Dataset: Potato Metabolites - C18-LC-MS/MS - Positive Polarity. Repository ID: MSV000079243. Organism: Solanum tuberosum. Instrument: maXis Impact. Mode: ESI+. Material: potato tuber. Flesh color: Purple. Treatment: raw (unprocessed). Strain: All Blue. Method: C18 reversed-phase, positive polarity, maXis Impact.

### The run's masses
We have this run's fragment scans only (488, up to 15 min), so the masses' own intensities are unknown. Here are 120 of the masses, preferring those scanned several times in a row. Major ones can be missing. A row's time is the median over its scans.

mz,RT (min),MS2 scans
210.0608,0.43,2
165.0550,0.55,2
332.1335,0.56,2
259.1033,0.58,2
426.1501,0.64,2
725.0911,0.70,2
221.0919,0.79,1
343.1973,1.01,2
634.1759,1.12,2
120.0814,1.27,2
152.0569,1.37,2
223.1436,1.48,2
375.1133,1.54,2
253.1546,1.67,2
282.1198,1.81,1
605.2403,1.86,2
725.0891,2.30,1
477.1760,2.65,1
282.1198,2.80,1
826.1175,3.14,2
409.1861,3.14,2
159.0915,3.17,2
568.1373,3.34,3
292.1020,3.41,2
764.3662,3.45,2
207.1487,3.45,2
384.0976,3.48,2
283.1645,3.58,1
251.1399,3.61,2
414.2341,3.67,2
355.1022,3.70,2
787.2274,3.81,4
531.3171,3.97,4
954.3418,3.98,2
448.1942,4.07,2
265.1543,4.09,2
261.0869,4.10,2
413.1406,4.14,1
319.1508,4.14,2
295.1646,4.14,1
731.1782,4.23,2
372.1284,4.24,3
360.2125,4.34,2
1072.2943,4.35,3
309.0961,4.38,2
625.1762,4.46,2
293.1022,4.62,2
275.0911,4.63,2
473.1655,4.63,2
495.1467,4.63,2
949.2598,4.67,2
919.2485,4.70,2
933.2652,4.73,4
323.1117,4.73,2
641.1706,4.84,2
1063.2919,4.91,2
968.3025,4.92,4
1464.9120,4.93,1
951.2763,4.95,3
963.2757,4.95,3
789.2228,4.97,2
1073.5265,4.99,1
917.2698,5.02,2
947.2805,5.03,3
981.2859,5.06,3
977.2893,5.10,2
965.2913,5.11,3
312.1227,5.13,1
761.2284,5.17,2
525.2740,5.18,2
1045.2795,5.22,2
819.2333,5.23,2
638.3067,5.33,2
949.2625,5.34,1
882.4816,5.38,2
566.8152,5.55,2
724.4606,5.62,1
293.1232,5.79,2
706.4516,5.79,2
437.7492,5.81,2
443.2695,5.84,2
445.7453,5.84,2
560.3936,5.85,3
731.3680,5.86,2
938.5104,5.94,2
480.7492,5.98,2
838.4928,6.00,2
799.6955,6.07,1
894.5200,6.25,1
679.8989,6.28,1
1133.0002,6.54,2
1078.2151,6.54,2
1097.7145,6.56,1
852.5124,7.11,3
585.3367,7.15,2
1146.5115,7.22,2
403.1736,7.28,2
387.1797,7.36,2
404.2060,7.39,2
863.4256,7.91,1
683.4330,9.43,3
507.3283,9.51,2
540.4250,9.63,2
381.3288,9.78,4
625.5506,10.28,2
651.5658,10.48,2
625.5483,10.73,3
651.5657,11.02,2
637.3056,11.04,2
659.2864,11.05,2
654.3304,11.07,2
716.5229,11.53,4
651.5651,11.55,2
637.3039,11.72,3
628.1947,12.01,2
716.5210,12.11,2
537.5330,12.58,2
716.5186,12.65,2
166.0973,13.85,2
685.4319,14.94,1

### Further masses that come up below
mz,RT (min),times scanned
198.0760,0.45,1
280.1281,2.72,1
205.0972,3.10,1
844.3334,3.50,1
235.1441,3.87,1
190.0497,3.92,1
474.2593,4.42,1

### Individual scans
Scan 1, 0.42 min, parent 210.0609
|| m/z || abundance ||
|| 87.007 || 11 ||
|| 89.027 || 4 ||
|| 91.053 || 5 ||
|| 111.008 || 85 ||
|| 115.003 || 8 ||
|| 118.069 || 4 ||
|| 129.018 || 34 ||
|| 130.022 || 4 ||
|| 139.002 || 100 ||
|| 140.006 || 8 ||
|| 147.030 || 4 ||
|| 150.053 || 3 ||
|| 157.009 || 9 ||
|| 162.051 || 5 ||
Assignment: Likely Citric acid, O=C(O)CC(O)(CC(=O)O)C(=O)O (C6H8O7, [M+NH4]+). (p = 0.78).
Possible structures for C6H8O7 [M+NH4]+ (probability):
  Citric acid, O=C(O)CC(O)(CC(=O)O)C(=O)O: 0.78
  none of these: 0.22
Fragment ions:
  147.030: C5H7O5+ (CH5NO2 lost)
  129.018: C5H5O4+
  115.003: C4H3O4+
  111.008: C5H3O3+
  87.007: C3H3O3+

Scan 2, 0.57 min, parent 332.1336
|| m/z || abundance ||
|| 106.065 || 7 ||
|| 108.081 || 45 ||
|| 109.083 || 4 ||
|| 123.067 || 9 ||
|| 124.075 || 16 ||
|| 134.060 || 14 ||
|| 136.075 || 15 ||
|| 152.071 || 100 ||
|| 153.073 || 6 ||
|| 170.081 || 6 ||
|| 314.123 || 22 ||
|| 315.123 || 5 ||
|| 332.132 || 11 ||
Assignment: Tentatively Pyridoxine + O-Hex, Cc1ncc(COC2OC(CO)C(O)C(O)C2O)c(CO)c1O or a related isomer (C14H21NO8, [M+H]+). (p = 0.66).
Possible structures for C14H21NO8 [M+H]+ (probability):
  Pyridoxine + O-Hex, Cc1ncc(COC2OC(CO)C(O)C(O)C2O)c(CO)c1O: 0.24
  Cc1ncc(COCC2OC(O)C(O)C(O)C2O)c(CO)c1O: 0.06
  Cc1ncc(COC2(CO)OC(CO)C(O)C2O)c(CO)c1O: 0.04
  none of these: 0.66
Fragment ions:
  332.132: precursor
  314.123: C14H20NO7+ (H2O lost)
  170.081: C8H12NO3+
  152.071: C8H10NO2+
  136.075: C8H10NO+
  134.060: C8H8NO+
  124.075: C7H10NO+
  108.081: C7H10N+
  106.065: C7H8N+

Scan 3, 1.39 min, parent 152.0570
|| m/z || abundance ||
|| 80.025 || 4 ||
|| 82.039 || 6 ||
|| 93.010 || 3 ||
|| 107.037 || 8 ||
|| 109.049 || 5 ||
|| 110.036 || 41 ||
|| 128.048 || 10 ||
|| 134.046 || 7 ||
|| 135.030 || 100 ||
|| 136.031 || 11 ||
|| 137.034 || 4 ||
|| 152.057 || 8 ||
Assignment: C5H5N5O, seen as [M+H]+. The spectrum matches guanine, n1c(N)[nH]c2nc[nH]c2c1=O (MSI level 2). The isomer Isoguanine (Nc1nc(=O)[nH]c2nc[nH]c12) fits about as well.
Fragment ions:
  152.057: precursor
  135.030: C5H3N4O+ (NH3 lost)
  134.046: C5H4N5+ (H2O lost)
  110.036: C4H4N3O+ (CH2N2 lost)

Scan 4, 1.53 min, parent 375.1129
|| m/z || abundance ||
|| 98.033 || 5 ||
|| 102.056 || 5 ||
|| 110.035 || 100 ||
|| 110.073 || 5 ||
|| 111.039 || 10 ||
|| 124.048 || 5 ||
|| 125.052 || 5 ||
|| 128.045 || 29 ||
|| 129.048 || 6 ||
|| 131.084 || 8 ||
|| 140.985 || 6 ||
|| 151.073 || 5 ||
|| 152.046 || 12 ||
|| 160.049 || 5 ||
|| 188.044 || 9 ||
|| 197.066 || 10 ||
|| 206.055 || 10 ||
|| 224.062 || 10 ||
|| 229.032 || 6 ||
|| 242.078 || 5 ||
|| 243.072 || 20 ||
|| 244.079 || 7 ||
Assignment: Likely Nc1c(C(=O)NC(CC(=O)O)C(=O)O)ncn1C1OC(CO)C(O)C1O (C13H18N4O9, [M+H]+). (p = 0.70).
Possible structures for C13H18N4O9 [M+H]+ (probability):
  Nc1c(C(=O)NC(CC(=O)O)C(=O)O)ncn1C1OC(CO)C(O)C1O: 0.70
  none of these: 0.30
Fragment ions:
  243.072: C8H11N4O5+ from *n1cnc(C(=O)NC(CC(=O)O)C(=O)O)c1N
  206.055: C9H8N3O3+
  188.044: C9H6N3O2+
  160.049: C8H6N3O+
  131.084: C10H11+
  128.045: C4H6N3O2+
  110.035: C4H4N3O+

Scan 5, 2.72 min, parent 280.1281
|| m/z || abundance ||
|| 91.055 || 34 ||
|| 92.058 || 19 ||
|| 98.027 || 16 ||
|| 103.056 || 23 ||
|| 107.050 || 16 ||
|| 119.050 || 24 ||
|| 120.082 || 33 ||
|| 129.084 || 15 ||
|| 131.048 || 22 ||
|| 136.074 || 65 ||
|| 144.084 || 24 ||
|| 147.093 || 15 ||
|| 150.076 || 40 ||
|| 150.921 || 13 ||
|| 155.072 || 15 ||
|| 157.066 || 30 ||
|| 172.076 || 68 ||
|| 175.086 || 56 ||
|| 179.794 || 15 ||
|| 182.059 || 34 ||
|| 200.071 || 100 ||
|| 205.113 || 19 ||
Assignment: Tentatively asparaginyl-phenylalanine, NC(=O)CC(N)C(=O)NC(Cc1ccccc1)C(=O)O or a related isomer (C13H17N3O4, [M+H]+). This scan alone may not settle the call. (p = 0.63).
Fragment ions:
  200.071: C12H10NO2+
  182.059: C12H8NO+
  175.086: C10H11N2O+
  172.076: C11H10NO+
  155.072: C11H9N+•
  150.076: C5H12NO4+
  120.082: C8H10N+
  119.050: C8H7O+
  107.050: C7H7O+
  91.055: C7H7+

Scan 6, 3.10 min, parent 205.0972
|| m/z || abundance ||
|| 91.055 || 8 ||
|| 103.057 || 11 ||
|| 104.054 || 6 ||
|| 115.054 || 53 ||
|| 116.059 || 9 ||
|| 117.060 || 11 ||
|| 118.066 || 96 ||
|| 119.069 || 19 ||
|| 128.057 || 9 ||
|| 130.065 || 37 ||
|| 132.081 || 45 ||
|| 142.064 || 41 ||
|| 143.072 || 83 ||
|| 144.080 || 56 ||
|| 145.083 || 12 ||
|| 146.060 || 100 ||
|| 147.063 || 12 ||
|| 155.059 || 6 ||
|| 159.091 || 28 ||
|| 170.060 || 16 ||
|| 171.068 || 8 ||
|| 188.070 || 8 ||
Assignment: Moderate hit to Tryptophan, NC(Cc1c[nH]c2ccccc12)C(=O)O; C11H12N2O2 as [M+H]+. The formula is firmer than the structure.
Fragment ions:
  188.070: C11H10NO2+ (NH3 lost)
  170.060: C11H8NO+ (H2O + NH3 lost)
  159.091: C10H11N2+ (CH2O2 lost)
  146.060: C9H8NO+ (C2H5NO lost)
  144.080: C10H10N+ (CH3NO2 lost)
  143.072: C10H9N+•
  142.064: C10H8N+ (CH5NO2 lost)
  132.081: C9H10N+ (C2H3NO2 lost)
  130.065: C9H8N+ (C2H5NO2 lost)
  118.066: C8H8N+ (C3H5NO2 lost)
  115.054: C9H7+ (C2H6N2O2 lost)
  91.055: C7H7+

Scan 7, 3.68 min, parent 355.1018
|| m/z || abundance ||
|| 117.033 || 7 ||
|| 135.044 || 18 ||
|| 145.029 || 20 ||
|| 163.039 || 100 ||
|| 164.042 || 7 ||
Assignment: [M+H]+ of Chlorogenic Acid (C16H18O9); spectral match. C1(OC(=O)C=Cc2ccc(O)c(O)c2)CC(O)(C(=O)O)CC(O)C1O Could also be Cryptochlorogenic acid (O=C(C=Cc1ccc(O)c(O)c1)OC1C(O)CC(O)(C(=O)O)CC1O).
Fragment ions:
  163.039: C9H7O3+
  145.029: C9H5O2+
  135.044: C8H7O2+
  117.033: C8H5O+

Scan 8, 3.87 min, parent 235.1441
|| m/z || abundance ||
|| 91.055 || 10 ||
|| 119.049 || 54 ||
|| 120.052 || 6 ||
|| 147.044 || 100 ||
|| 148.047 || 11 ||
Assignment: Level 3: C13H18N2O2 | [M+H]+ | Coumaroyl putrescin or isomer | c1cc(O)ccc1C=CC(=O)NCCCCN.
Fragment ions:
  147.044: C9H7O2+ (C4H12N2 lost)
  119.049: C8H7O+
  91.055: C7H7+

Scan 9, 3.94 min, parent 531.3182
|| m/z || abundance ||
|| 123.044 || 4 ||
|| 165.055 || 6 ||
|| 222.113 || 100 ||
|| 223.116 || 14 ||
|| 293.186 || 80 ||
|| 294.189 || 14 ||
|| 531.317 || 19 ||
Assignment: Likely Kukoamine A, O=C(CCc1ccc(O)c(O)c1)NCCCNCCCCNCCCNC(=O)CCc1ccc(O)c(O)c1 (C28H42N4O6, [M+H]+). (p = 0.80).
Possible structures for C28H42N4O6 [M+H]+ (probability):
  Kukoamine A, O=C(CCc1ccc(O)c(O)c1)NCCCNCCCCNCCCNC(=O)CCc1ccc(O)c(O)c1: 0.80
  Kukoamine B, NCCCN(CCCCNCCCNC(=O)CCc1ccc(O)c(O)c1)C(=O)CCc1ccc(O)c(O)c1: 0.14
  none of these: 0.06
Fragment ions:
  531.317: precursor
  293.186: C16H25N2O3+ from *CCCCNCCCNC(=O)CCc1ccc(O)c(O)c1
  222.113: C12H16NO3+ from *CCCNC(=O)CCc1ccc(O)c(O)c1
  165.055: C9H9O3+ from *C(=O)CCc1ccc(O)c(O)c1
  123.044: C7H7O2+ from *Cc1ccc(O)c(O)c1

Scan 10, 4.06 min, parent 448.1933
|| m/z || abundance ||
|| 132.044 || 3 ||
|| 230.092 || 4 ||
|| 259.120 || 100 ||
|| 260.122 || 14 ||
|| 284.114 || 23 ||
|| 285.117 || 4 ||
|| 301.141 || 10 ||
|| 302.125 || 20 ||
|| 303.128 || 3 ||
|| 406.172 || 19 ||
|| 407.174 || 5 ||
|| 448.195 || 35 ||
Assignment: [M+H]+ of C19H25N7O6; best candidate, uncertain: NC1=NC2NCC(CNc3ccc(C(=O)NC(CCC(=O)O)C(=O)O)cc3)NC2C(=O)N1. (p = 0.59).
Possible structures for C19H25N7O6 [M+H]+ (probability):
  NC1=NC2NCC(CNc3ccc(C(=O)NC(CCC(=O)O)C(=O)O)cc3)NC2C(=O)N1: 0.59
  none of these: 0.41
Fragment ions:
  448.195: precursor
  406.172: C18H24N5O6+ (CH2N2 lost)
  302.125: C14H16N5O3+
  259.120: C13H15N4O2+
  230.092: C12H12N3O2+

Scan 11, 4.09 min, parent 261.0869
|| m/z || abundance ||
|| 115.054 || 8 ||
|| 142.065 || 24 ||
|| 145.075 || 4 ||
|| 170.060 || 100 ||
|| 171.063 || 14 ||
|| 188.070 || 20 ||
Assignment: [M+H]+ of C13H12N2O4; best candidate, uncertain: O=C(O)C1Cc2c([nH]c3ccccc23)C(C(=O)O)N1. (p = 0.59).
Possible structures for C13H12N2O4 [M+H]+ (probability):
  O=C(O)C1Cc2c([nH]c3ccccc23)C(C(=O)O)N1: 0.59
  none of these: 0.41
Fragment ions:
  188.070: C11H10NO2+ (C2H3NO2 lost)
  170.060: C11H8NO+ (C2H5NO3 lost)
  142.065: C10H8N+
  115.054: C9H7+

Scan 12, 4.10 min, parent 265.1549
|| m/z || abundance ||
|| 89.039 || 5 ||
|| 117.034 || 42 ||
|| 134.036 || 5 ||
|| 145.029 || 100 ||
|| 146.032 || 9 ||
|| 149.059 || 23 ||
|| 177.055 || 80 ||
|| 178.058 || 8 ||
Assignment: Neutral formula C14H20N2O3 ([M+H]+); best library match Feruloylputrescine, SMILES COc1cc(C=CC(=O)NCCCCN)ccc1O. Regioisomers cannot be ruled out by MS2.
Fragment ions:
  177.055: C10H9O3+ feruloyl acylium
  149.059: C9H9O2+ from *C=Cc1ccc(O)c(OC)c1
  145.029: C9H5O2+
  117.034: C8H5O+
  89.039: C7H5+

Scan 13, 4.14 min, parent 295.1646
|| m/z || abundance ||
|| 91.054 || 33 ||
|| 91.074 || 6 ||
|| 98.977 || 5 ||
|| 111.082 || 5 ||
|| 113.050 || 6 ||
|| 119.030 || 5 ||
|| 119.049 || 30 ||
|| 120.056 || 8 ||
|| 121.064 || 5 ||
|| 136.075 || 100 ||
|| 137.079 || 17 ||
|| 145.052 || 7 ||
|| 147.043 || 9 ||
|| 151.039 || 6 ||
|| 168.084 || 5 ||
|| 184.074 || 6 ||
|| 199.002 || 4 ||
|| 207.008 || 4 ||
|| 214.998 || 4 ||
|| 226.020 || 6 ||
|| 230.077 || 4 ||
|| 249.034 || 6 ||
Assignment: Likely H-Tyr-Leu-OH, CC(C)CC(NC(=O)C(N)Cc1ccc(O)cc1)C(=O)O or a close isomer (C15H22N2O4, [M+H]+). (p = 0.87).
Possible structures for C15H22N2O4 [M+H]+ (probability):
  H-Tyr-Leu-OH, CC(C)CC(NC(=O)C(N)Cc1ccc(O)cc1)C(=O)O: 0.37
  H-Tyr-Ile-OH, CCC(C)C(NC(=O)C(N)Cc1ccc(O)cc1)C(=O)O: 0.09
  none of these: 0.54
Fragment ions:
  151.039: C8H7O3+
  147.043: C9H7O2+
  136.075: C8H10NO+
  121.064: C8H9O+
  119.049: C8H7O+
  91.074: C4H11O2+
  91.054: C7H7+

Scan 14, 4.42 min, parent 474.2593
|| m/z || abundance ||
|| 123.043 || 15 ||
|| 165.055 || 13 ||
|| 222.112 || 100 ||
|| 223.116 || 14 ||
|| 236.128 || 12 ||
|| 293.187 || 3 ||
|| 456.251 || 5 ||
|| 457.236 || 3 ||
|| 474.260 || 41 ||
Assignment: Likely Di-dihydrocaffeoyl spermidine, O=C(CCc1ccc(O)c(O)c1)NCCCCNCCCNC(=O)CCc1ccc(O)c(O)c1 (C25H35N3O6, [M+H]+). (p = 0.80).
Possible structures for C25H35N3O6 [M+H]+ (probability):
  Di-dihydrocaffeoyl spermidine, O=C(CCc1ccc(O)c(O)c1)NCCCCNCCCNC(=O)CCc1ccc(O)c(O)c1: 0.80
  NCCCCN(CCCNC(=O)CCc1ccc(O)c(O)c1)C(=O)CCc1ccc(O)c(O)c1: 0.06
  NCCCNCCCCN(C(=O)CCc1ccc(O)c(O)c1)C(=O)CCc1ccc(O)c(O)c1: 0.03
  NCCCN(CCCCNC(=O)CCc1ccc(O)c(O)c1)C(=O)CCc1ccc(O)c(O)c1: 0.03
  none of these: 0.08
Fragment ions:
  474.260: precursor
  456.251: C25H34N3O5+ (H2O lost)
  236.128: C13H18NO3+ from *CCCCNC(=O)CCc1ccc(O)c(O)c1
  222.112: C12H16NO3+ from *CCCNC(=O)CCc1ccc(O)c(O)c1
  165.055: C9H9O3+ from *C(=O)CCc1ccc(O)c(O)c1
  123.043: C7H7O2+ from *Cc1ccc(O)c(O)c1

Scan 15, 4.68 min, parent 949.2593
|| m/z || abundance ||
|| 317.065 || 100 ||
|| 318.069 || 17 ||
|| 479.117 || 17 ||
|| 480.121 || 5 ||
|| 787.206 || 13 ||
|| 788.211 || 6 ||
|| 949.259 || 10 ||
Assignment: Tentatively COc1cc(-c2[o+]c3cc(O)cc(OC4OC(CO)C(O)C(O)C4O)c3cc2OC2OC(COC3OC(C)C(OC(=O)C=Cc4ccc(O)c(O)c4)C(O)C3O)C(O)C(O)C2O)cc(O)c1O or a related isomer (C43H49O24, [M]+). (p = 0.53). Likely class: Flavonoids.
Possible structures for C43H49O24 [M]+ (probability):
  COc1cc(-c2[o+]c3cc(O)cc(OC4OC(CO)C(O)C(O)C4O)c3cc2OC2OC(COC3OC(C)C(OC(=O)C=Cc4ccc(O)c(O)c4)C(O)C3O)C(O)C(O)C2O)cc(O)c1O: 0.38
  COc1cc(-c2[o+]c3cc(O)cc(OC4OC(CO)C(O)C(O)C4O)c3cc2OC2OC(COC3OC(C)C(O)C(O)C3O)C(O)C(OC(=O)C=Cc3ccc(O)c(O)c3)C2O)cc(O)c1O: 0.06
  none of these: 0.56
Fragment ions:
  949.259: precursor
  787.206: C37H39O19+
  479.117: C22H23O12+
  317.065: C16H13O7+

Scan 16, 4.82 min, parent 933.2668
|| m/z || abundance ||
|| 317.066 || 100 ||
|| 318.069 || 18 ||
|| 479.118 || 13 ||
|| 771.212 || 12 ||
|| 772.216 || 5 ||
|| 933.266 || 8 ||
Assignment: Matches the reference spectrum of Petunidin-3-coumaroyl rutinoside-5-glucoside. Formula C43H49O23, ion [M]+, structure COc1cc(-c2[o+]c3cc(O)cc(OC4OC(CO)C(O)C(O)C4O)c3cc2OC2OC(COC3OC(C)C(OC(=O)C=Cc4ccc(O)cc4)C(O)C3O)C(O)C(O)C2O)cc(O)c1O. Regioisomers cannot be ruled out by MS2.
Fragment ions:
  933.266: precursor
  771.212: C37H39O18+
  479.118: C22H23O12+
  317.066: C16H13O7+

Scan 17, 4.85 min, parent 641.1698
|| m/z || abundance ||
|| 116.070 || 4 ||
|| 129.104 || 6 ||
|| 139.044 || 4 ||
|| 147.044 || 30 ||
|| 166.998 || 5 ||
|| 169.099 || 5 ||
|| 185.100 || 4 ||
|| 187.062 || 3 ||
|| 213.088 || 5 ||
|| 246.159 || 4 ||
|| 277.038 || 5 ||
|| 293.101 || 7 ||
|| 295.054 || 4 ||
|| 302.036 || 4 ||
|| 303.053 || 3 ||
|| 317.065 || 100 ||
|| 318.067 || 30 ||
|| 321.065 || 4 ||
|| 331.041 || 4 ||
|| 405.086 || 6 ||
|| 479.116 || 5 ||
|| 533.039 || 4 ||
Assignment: Likely Isorhamnetin-3,7-di-O-glucoside, COc1cc(-c2oc3cc(OC4OC(CO)C(O)C(O)C4O)cc(O)c3c(=O)c2OC2OC(CO)C(O)C(O)C2O)ccc1O or a close isomer (C28H32O17, [M+H]+). (p = 0.76).
Fragment ions:
  479.116: C22H23O12+
  405.086: C12H21O15+
  321.065: C8H17O13+
  317.065: C16H13O7+
  293.101: C15H17O6+
  147.044: C9H7O2+

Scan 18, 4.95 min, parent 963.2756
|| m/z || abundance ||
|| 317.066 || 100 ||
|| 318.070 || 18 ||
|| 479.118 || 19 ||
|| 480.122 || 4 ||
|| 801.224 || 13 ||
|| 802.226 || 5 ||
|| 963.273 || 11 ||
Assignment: Tentatively COc1cc(C=CC(=O)OC2C(C)OC(OCC3OC(Oc4cc5c(OC6OC(CO)C(O)C(O)C6O)cc(O)cc5[o+]c4-c4cc(O)c(O)c(OC)c4)C(O)C(O)C3O)C(O)C2O)ccc1O or a related isomer (C44H51O24, [M]+). (p = 0.53).
Possible structures for C44H51O24 [M]+ (probability):
  COc1cc(C=CC(=O)OC2C(C)OC(OCC3OC(Oc4cc5c(OC6OC(CO)C(O)C(O)C6O)cc(O)cc5[o+]c4-c4cc(O)c(O)c(OC)c4)C(O)C(O)C3O)C(O)C2O)ccc1O: 0.33
  COc1ccc(C=CC(=O)OC2C(C)OC(OCC3OC(Oc4cc5c(OC6OC(CO)C(O)C(O)C6O)cc(O)cc5[o+]c4-c4cc(O)c(O)c(OC)c4)C(O)C(O)C3O)C(O)C2O)cc1O: 0.04
  COc1cc(C=CC(=O)OC2C(O)C(C)OC(OC3C(CO)OC(Oc4cc5c(OC6OC(CO)C(O)C(O)C6O)cc(O)cc5[o+]c4-c4cc(O)c(O)c(OC)c4)C(O)C3O)C2O)ccc1O: 0.04
  none of these: 0.59
Fragment ions:
  963.273: precursor
  801.224: C38H41O19+
  479.118: C22H23O12+
  317.066: C16H13O7+

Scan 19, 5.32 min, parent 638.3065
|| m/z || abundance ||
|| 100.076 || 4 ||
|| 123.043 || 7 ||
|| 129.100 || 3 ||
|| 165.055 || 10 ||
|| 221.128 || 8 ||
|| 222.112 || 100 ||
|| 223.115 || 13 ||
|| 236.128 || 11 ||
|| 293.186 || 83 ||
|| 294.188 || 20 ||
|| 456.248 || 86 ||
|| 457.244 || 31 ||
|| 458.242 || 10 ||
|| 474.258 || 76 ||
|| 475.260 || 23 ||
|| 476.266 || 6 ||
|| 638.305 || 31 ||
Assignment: [M+H]+ of C34H43N3O9; best candidate, uncertain: O=C(CCc1ccc(O)c(O)c1)NCCCCN(CCCNC(=O)CCc1ccc(O)c(O)c1)C(=O)CCc1ccc(O)c(O)c1. (p = 0.59).
Possible structures for C34H43N3O9 [M+H]+ (probability):
  O=C(CCc1ccc(O)c(O)c1)NCCCCN(CCCNC(=O)CCc1ccc(O)c(O)c1)C(=O)CCc1ccc(O)c(O)c1: 0.59
  none of these: 0.41
Fragment ions:
  638.305: precursor
  474.258: C25H36N3O6+
  458.242: C28H32N3O3+
  456.248: C25H34N3O5+
  293.186: C16H25N2O3+
  236.128: C13H18NO3+
  222.112: C12H16NO3+
  221.128: C12H17N2O2+
  165.055: C9H9O3+

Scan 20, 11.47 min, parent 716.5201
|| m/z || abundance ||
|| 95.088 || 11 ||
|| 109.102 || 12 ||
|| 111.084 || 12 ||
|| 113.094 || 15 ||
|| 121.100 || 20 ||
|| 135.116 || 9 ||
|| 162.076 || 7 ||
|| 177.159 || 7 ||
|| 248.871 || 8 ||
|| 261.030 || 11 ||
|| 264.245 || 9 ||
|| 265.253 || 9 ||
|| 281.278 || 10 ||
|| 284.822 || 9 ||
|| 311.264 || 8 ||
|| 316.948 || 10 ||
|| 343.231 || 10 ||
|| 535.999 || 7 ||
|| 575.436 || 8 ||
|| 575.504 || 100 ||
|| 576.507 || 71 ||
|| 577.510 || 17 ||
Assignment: Lipid: PE 34:2 (C39H74NO8P, [M+H]+). Sum composition; the individual chains are not resolved.
Fragment ions:
  576.507: C33H71NO4P+
  575.504: C37H67O4+
  265.253: C18H33O+
  261.030: C13H10O4P+
  162.076: C6H12NO4+
  135.116: C10H15+
  121.100: C9H13+
  109.102: C8H13+

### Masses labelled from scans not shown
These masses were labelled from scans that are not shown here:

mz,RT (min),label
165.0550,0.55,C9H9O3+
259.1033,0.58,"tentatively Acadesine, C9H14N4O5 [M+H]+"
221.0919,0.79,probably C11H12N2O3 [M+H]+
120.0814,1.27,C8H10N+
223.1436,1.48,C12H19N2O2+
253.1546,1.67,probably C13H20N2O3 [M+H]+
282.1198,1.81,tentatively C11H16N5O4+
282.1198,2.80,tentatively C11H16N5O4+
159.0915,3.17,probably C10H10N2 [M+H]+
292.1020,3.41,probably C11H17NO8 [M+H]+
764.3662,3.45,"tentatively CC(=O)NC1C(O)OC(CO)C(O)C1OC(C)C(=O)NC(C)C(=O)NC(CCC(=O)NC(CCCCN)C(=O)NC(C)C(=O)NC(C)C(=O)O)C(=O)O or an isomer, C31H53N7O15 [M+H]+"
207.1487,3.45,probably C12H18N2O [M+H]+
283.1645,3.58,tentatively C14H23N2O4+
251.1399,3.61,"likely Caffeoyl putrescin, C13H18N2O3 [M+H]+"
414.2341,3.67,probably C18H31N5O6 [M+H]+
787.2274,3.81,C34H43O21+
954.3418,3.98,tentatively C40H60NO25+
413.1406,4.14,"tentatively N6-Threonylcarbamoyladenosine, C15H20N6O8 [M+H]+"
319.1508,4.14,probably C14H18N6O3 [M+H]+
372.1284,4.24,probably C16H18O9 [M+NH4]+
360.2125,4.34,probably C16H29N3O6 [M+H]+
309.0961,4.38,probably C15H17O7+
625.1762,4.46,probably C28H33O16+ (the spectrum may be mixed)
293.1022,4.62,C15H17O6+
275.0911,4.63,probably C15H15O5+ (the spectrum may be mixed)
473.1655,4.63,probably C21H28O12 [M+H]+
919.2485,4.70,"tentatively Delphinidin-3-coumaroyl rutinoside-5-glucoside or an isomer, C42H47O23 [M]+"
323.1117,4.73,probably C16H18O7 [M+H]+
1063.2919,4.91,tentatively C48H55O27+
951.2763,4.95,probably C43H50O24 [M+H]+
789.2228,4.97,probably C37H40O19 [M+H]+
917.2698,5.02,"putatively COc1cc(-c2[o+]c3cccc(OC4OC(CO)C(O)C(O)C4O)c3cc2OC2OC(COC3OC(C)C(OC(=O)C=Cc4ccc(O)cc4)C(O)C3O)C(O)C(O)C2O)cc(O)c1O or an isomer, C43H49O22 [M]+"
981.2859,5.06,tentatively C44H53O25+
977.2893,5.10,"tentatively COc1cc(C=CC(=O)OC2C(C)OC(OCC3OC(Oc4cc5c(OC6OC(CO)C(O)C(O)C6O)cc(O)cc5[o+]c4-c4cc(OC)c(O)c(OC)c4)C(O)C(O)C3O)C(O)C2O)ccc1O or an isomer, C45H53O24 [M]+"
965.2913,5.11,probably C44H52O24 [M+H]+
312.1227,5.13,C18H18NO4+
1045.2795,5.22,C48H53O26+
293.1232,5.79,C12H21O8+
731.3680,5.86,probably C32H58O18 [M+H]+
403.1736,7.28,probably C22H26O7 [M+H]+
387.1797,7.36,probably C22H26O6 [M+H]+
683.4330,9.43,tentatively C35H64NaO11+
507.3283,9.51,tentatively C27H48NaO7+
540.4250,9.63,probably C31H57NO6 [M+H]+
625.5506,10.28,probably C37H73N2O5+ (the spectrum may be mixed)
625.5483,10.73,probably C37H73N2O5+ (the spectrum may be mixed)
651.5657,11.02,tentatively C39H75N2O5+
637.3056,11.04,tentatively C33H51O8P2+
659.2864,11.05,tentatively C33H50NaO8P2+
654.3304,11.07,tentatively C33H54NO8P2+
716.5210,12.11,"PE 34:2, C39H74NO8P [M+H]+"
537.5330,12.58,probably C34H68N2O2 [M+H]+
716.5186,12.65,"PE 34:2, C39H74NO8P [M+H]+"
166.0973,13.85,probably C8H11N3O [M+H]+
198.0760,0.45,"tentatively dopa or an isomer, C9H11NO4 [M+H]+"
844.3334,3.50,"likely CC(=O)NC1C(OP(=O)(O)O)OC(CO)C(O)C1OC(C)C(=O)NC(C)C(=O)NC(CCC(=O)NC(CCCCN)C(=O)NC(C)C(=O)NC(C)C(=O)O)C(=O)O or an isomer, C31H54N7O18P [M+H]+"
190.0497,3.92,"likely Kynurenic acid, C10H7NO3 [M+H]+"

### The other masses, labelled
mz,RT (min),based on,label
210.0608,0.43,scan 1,"likely Citric acid, C6H8O7 [M+NH4]+"
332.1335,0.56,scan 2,"tentatively Pyridoxine + O-Hex or an isomer, C14H21NO8 [M+H]+"
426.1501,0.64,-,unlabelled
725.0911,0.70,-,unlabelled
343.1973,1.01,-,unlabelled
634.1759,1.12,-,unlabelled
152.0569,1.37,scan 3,"putatively guanine or an isomer, C5H5N5O [M+H]+"
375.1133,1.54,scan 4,"likely Nc1c(C(=O)NC(CC(=O)O)C(=O)O)ncn1C1OC(CO)C(O)C1O, C13H18N4O9 [M+H]+"
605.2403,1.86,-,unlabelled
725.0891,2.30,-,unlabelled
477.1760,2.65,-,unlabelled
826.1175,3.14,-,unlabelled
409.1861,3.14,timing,probably [2M+H]+ of the molecule that gives 205.0972 (tentatively Tryptophan or an isomer)
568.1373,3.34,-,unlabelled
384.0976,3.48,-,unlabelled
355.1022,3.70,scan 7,"putatively Chlorogenic Acid or an isomer, C16H18O9 [M+H]+"
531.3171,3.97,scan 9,"likely Kukoamine A, C28H42N4O6 [M+H]+"
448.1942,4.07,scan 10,"tentatively NC1=NC2NCC(CNc3ccc(C(=O)NC(CCC(=O)O)C(=O)O)cc3)NC2C(=O)N1, C19H25N7O6 [M+H]+"
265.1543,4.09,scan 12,"putatively Feruloylputrescine, C14H20N2O3 [M+H]+"
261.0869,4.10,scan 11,"tentatively O=C(O)C1Cc2c([nH]c3ccccc23)C(C(=O)O)N1, C13H12N2O4 [M+H]+"
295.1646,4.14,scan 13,"likely H-Tyr-Leu-OH or an isomer, C15H22N2O4 [M+H]+"
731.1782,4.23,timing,probably [2M+Na]+ of the molecule that gives 372.1284 (C16H18O9)
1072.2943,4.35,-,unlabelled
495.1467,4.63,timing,probably [M+Na]+ of the molecule that gives 473.1655 (C21H28O12)
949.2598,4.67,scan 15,"tentatively COc1cc(-c2[o+]c3cc(O)cc(OC4OC(CO)C(O)C(O)C4O)c3cc2OC2OC(COC3OC(C)C(OC(=O)C=Cc4ccc(O)c(O)c4)C(O)C3O)C(O)C(O)C2O)cc(O)c1O or an isomer, C43H49O24 [M]+"
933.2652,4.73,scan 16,"putatively Petunidin-3-coumaroyl rutinoside-5-glucoside or an isomer, C43H49O23 [M]+"
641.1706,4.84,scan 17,"likely Isorhamnetin-3,7-di-O-glucoside or an isomer, C28H32O17 [M+H]+"
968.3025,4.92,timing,probably [M+NH4]+ of the molecule that gives 951.2763 (C43H50O24)
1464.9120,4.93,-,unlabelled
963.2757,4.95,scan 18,"tentatively COc1cc(C=CC(=O)OC2C(C)OC(OCC3OC(Oc4cc5c(OC6OC(CO)C(O)C(O)C6O)cc(O)cc5[o+]c4-c4cc(O)c(O)c(OC)c4)C(O)C(O)C3O)C(O)C2O)ccc1O or an isomer, C44H51O24 [M]+"
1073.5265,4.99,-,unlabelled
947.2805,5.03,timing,probably [M+H-H2O]+ of the molecule that gives 965.2913 (C44H52O24)
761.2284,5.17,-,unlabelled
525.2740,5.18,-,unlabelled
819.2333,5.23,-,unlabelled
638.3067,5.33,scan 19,"tentatively O=C(CCc1ccc(O)c(O)c1)NCCCCN(CCCNC(=O)CCc1ccc(O)c(O)c1)C(=O)CCc1ccc(O)c(O)c1, C34H43N3O9 [M+H]+"
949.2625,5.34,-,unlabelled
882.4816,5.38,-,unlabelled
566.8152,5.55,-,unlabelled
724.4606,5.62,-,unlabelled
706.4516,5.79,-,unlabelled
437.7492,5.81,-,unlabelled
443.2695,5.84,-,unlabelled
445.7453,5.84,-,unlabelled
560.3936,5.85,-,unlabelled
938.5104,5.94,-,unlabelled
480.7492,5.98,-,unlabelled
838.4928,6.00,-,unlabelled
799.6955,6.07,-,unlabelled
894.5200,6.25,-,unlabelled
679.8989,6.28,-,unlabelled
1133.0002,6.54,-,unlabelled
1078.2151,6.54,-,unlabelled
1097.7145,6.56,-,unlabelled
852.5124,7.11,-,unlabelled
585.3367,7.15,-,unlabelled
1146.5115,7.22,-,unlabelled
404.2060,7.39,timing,probably [M+NH4]+ of the molecule that gives 387.1797 (C22H26O6)
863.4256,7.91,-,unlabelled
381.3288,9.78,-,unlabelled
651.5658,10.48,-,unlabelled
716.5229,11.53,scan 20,"PE 34:2, C39H74NO8P [M+H]+"
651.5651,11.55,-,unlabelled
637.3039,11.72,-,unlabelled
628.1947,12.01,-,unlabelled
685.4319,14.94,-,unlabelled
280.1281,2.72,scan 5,"tentatively asparaginyl-phenylalanine or an isomer, C13H17N3O4 [M+H]+"
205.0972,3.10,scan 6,"tentatively Tryptophan or an isomer, C11H12N2O2 [M+H]+"
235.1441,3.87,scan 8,"tentatively Coumaroyl putrescin or an isomer, C13H18N2O2 [M+H]+"
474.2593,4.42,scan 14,"likely Di-dihydrocaffeoyl spermidine, C25H35N3O6 [M+H]+"

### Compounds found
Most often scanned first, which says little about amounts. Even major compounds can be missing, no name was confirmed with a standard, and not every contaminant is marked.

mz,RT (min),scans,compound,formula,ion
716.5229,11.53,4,PE 34:2,C39H74NO8P,[M+H]+
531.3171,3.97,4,likely Kukoamine A,C28H42N4O6,[M+H]+
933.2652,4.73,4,putatively Petunidin-3-coumaroyl rutinoside-5-glucoside or an isomer,C43H49O23,[M]+
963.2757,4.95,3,tentatively COc1cc(C=CC(=O)OC2C(C)OC(OCC3OC(Oc4cc5c(OC6OC(CO)C(O)C(O)C6O)cc(O)cc5[o+]c4-c4cc(O)c(O)c(OC)c4)C(O)C(O)C3O)C(O)C2O)ccc1O or an isomer,C44H51O24,[M]+
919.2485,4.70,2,tentatively Delphinidin-3-coumaroyl rutinoside-5-glucoside or an isomer,C42H47O23,[M]+
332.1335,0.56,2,tentatively Pyridoxine + O-Hex or an isomer,C14H21NO8,[M+H]+
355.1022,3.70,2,putatively Chlorogenic Acid or an isomer,C16H18O9,[M+H]+
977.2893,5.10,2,tentatively COc1cc(C=CC(=O)OC2C(C)OC(OCC3OC(Oc4cc5c(OC6OC(CO)C(O)C(O)C6O)cc(O)cc5[o+]c4-c4cc(OC)c(O)c(OC)c4)C(O)C(O)C3O)C(O)C2O)ccc1O or an isomer,C45H53O24,[M]+
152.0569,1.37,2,putatively guanine or an isomer,C5H5N5O,[M+H]+
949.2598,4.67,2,tentatively COc1cc(-c2[o+]c3cc(O)cc(OC4OC(CO)C(O)C(O)C4O)c3cc2OC2OC(COC3OC(C)C(OC(=O)C=Cc4ccc(O)c(O)c4)C(O)C3O)C(O)C(O)C2O)cc(O)c1O or an isomer,C43H49O24,[M]+
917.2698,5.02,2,putatively COc1cc(-c2[o+]c3cccc(OC4OC(CO)C(O)C(O)C4O)c3cc2OC2OC(COC3OC(C)C(OC(=O)C=Cc4ccc(O)cc4)C(O)C3O)C(O)C(O)C2O)cc(O)c1O or an isomer,C43H49O22,[M]+
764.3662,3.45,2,tentatively CC(=O)NC1C(O)OC(CO)C(O)C1OC(C)C(=O)NC(C)C(=O)NC(CCC(=O)NC(CCCCN)C(=O)NC(C)C(=O)NC(C)C(=O)O)C(=O)O or an isomer,C31H53N7O15,[M+H]+
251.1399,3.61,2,likely Caffeoyl putrescin,C13H18N2O3,[M+H]+
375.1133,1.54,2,likely Nc1c(C(=O)NC(CC(=O)O)C(=O)O)ncn1C1OC(CO)C(O)C1O,C13H18N4O9,[M+H]+
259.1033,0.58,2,tentatively Acadesine,C9H14N4O5,[M+H]+
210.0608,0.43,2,likely Citric acid,C6H8O7,[M+NH4]+
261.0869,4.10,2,tentatively O=C(O)C1Cc2c([nH]c3ccccc23)C(C(=O)O)N1,C13H12N2O4,[M+H]+
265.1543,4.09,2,putatively Feruloylputrescine,C14H20N2O3,[M+H]+
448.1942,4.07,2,tentatively NC1=NC2NCC(CNc3ccc(C(=O)NC(CCC(=O)O)C(=O)O)cc3)NC2C(=O)N1,C19H25N7O6,[M+H]+
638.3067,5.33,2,tentatively O=C(CCc1ccc(O)c(O)c1)NCCCCN(CCCNC(=O)CCc1ccc(O)c(O)c1)C(=O)CCc1ccc(O)c(O)c1,C34H43N3O9,[M+H]+
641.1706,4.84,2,"likely Isorhamnetin-3,7-di-O-glucoside or an isomer",C28H32O17,[M+H]+
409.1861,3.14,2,tentatively Tryptophan or an isomer,C11H12N2O2,probably [2M+H]+
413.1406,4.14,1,tentatively N6-Threonylcarbamoyladenosine,C15H20N6O8,[M+H]+
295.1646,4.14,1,likely H-Tyr-Leu-OH or an isomer,C15H22N2O4,[M+H]+
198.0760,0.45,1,tentatively dopa or an isomer,C9H11NO4,[M+H]+
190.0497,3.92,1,likely Kynurenic acid,C10H7NO3,[M+H]+
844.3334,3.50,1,likely CC(=O)NC1C(OP(=O)(O)O)OC(CO)C(O)C1OC(C)C(=O)NC(C)C(=O)NC(CCC(=O)NC(CCCCN)C(=O)NC(C)C(=O)NC(C)C(=O)O)C(=O)O or an isomer,C31H54N7O18P,[M+H]+
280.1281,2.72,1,tentatively asparaginyl-phenylalanine or an isomer,C13H17N3O4,[M+H]+
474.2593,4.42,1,likely Di-dihydrocaffeoyl spermidine,C25H35N3O6,[M+H]+
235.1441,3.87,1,tentatively Coumaroyl putrescin or an isomer,C13H18N2O2,[M+H]+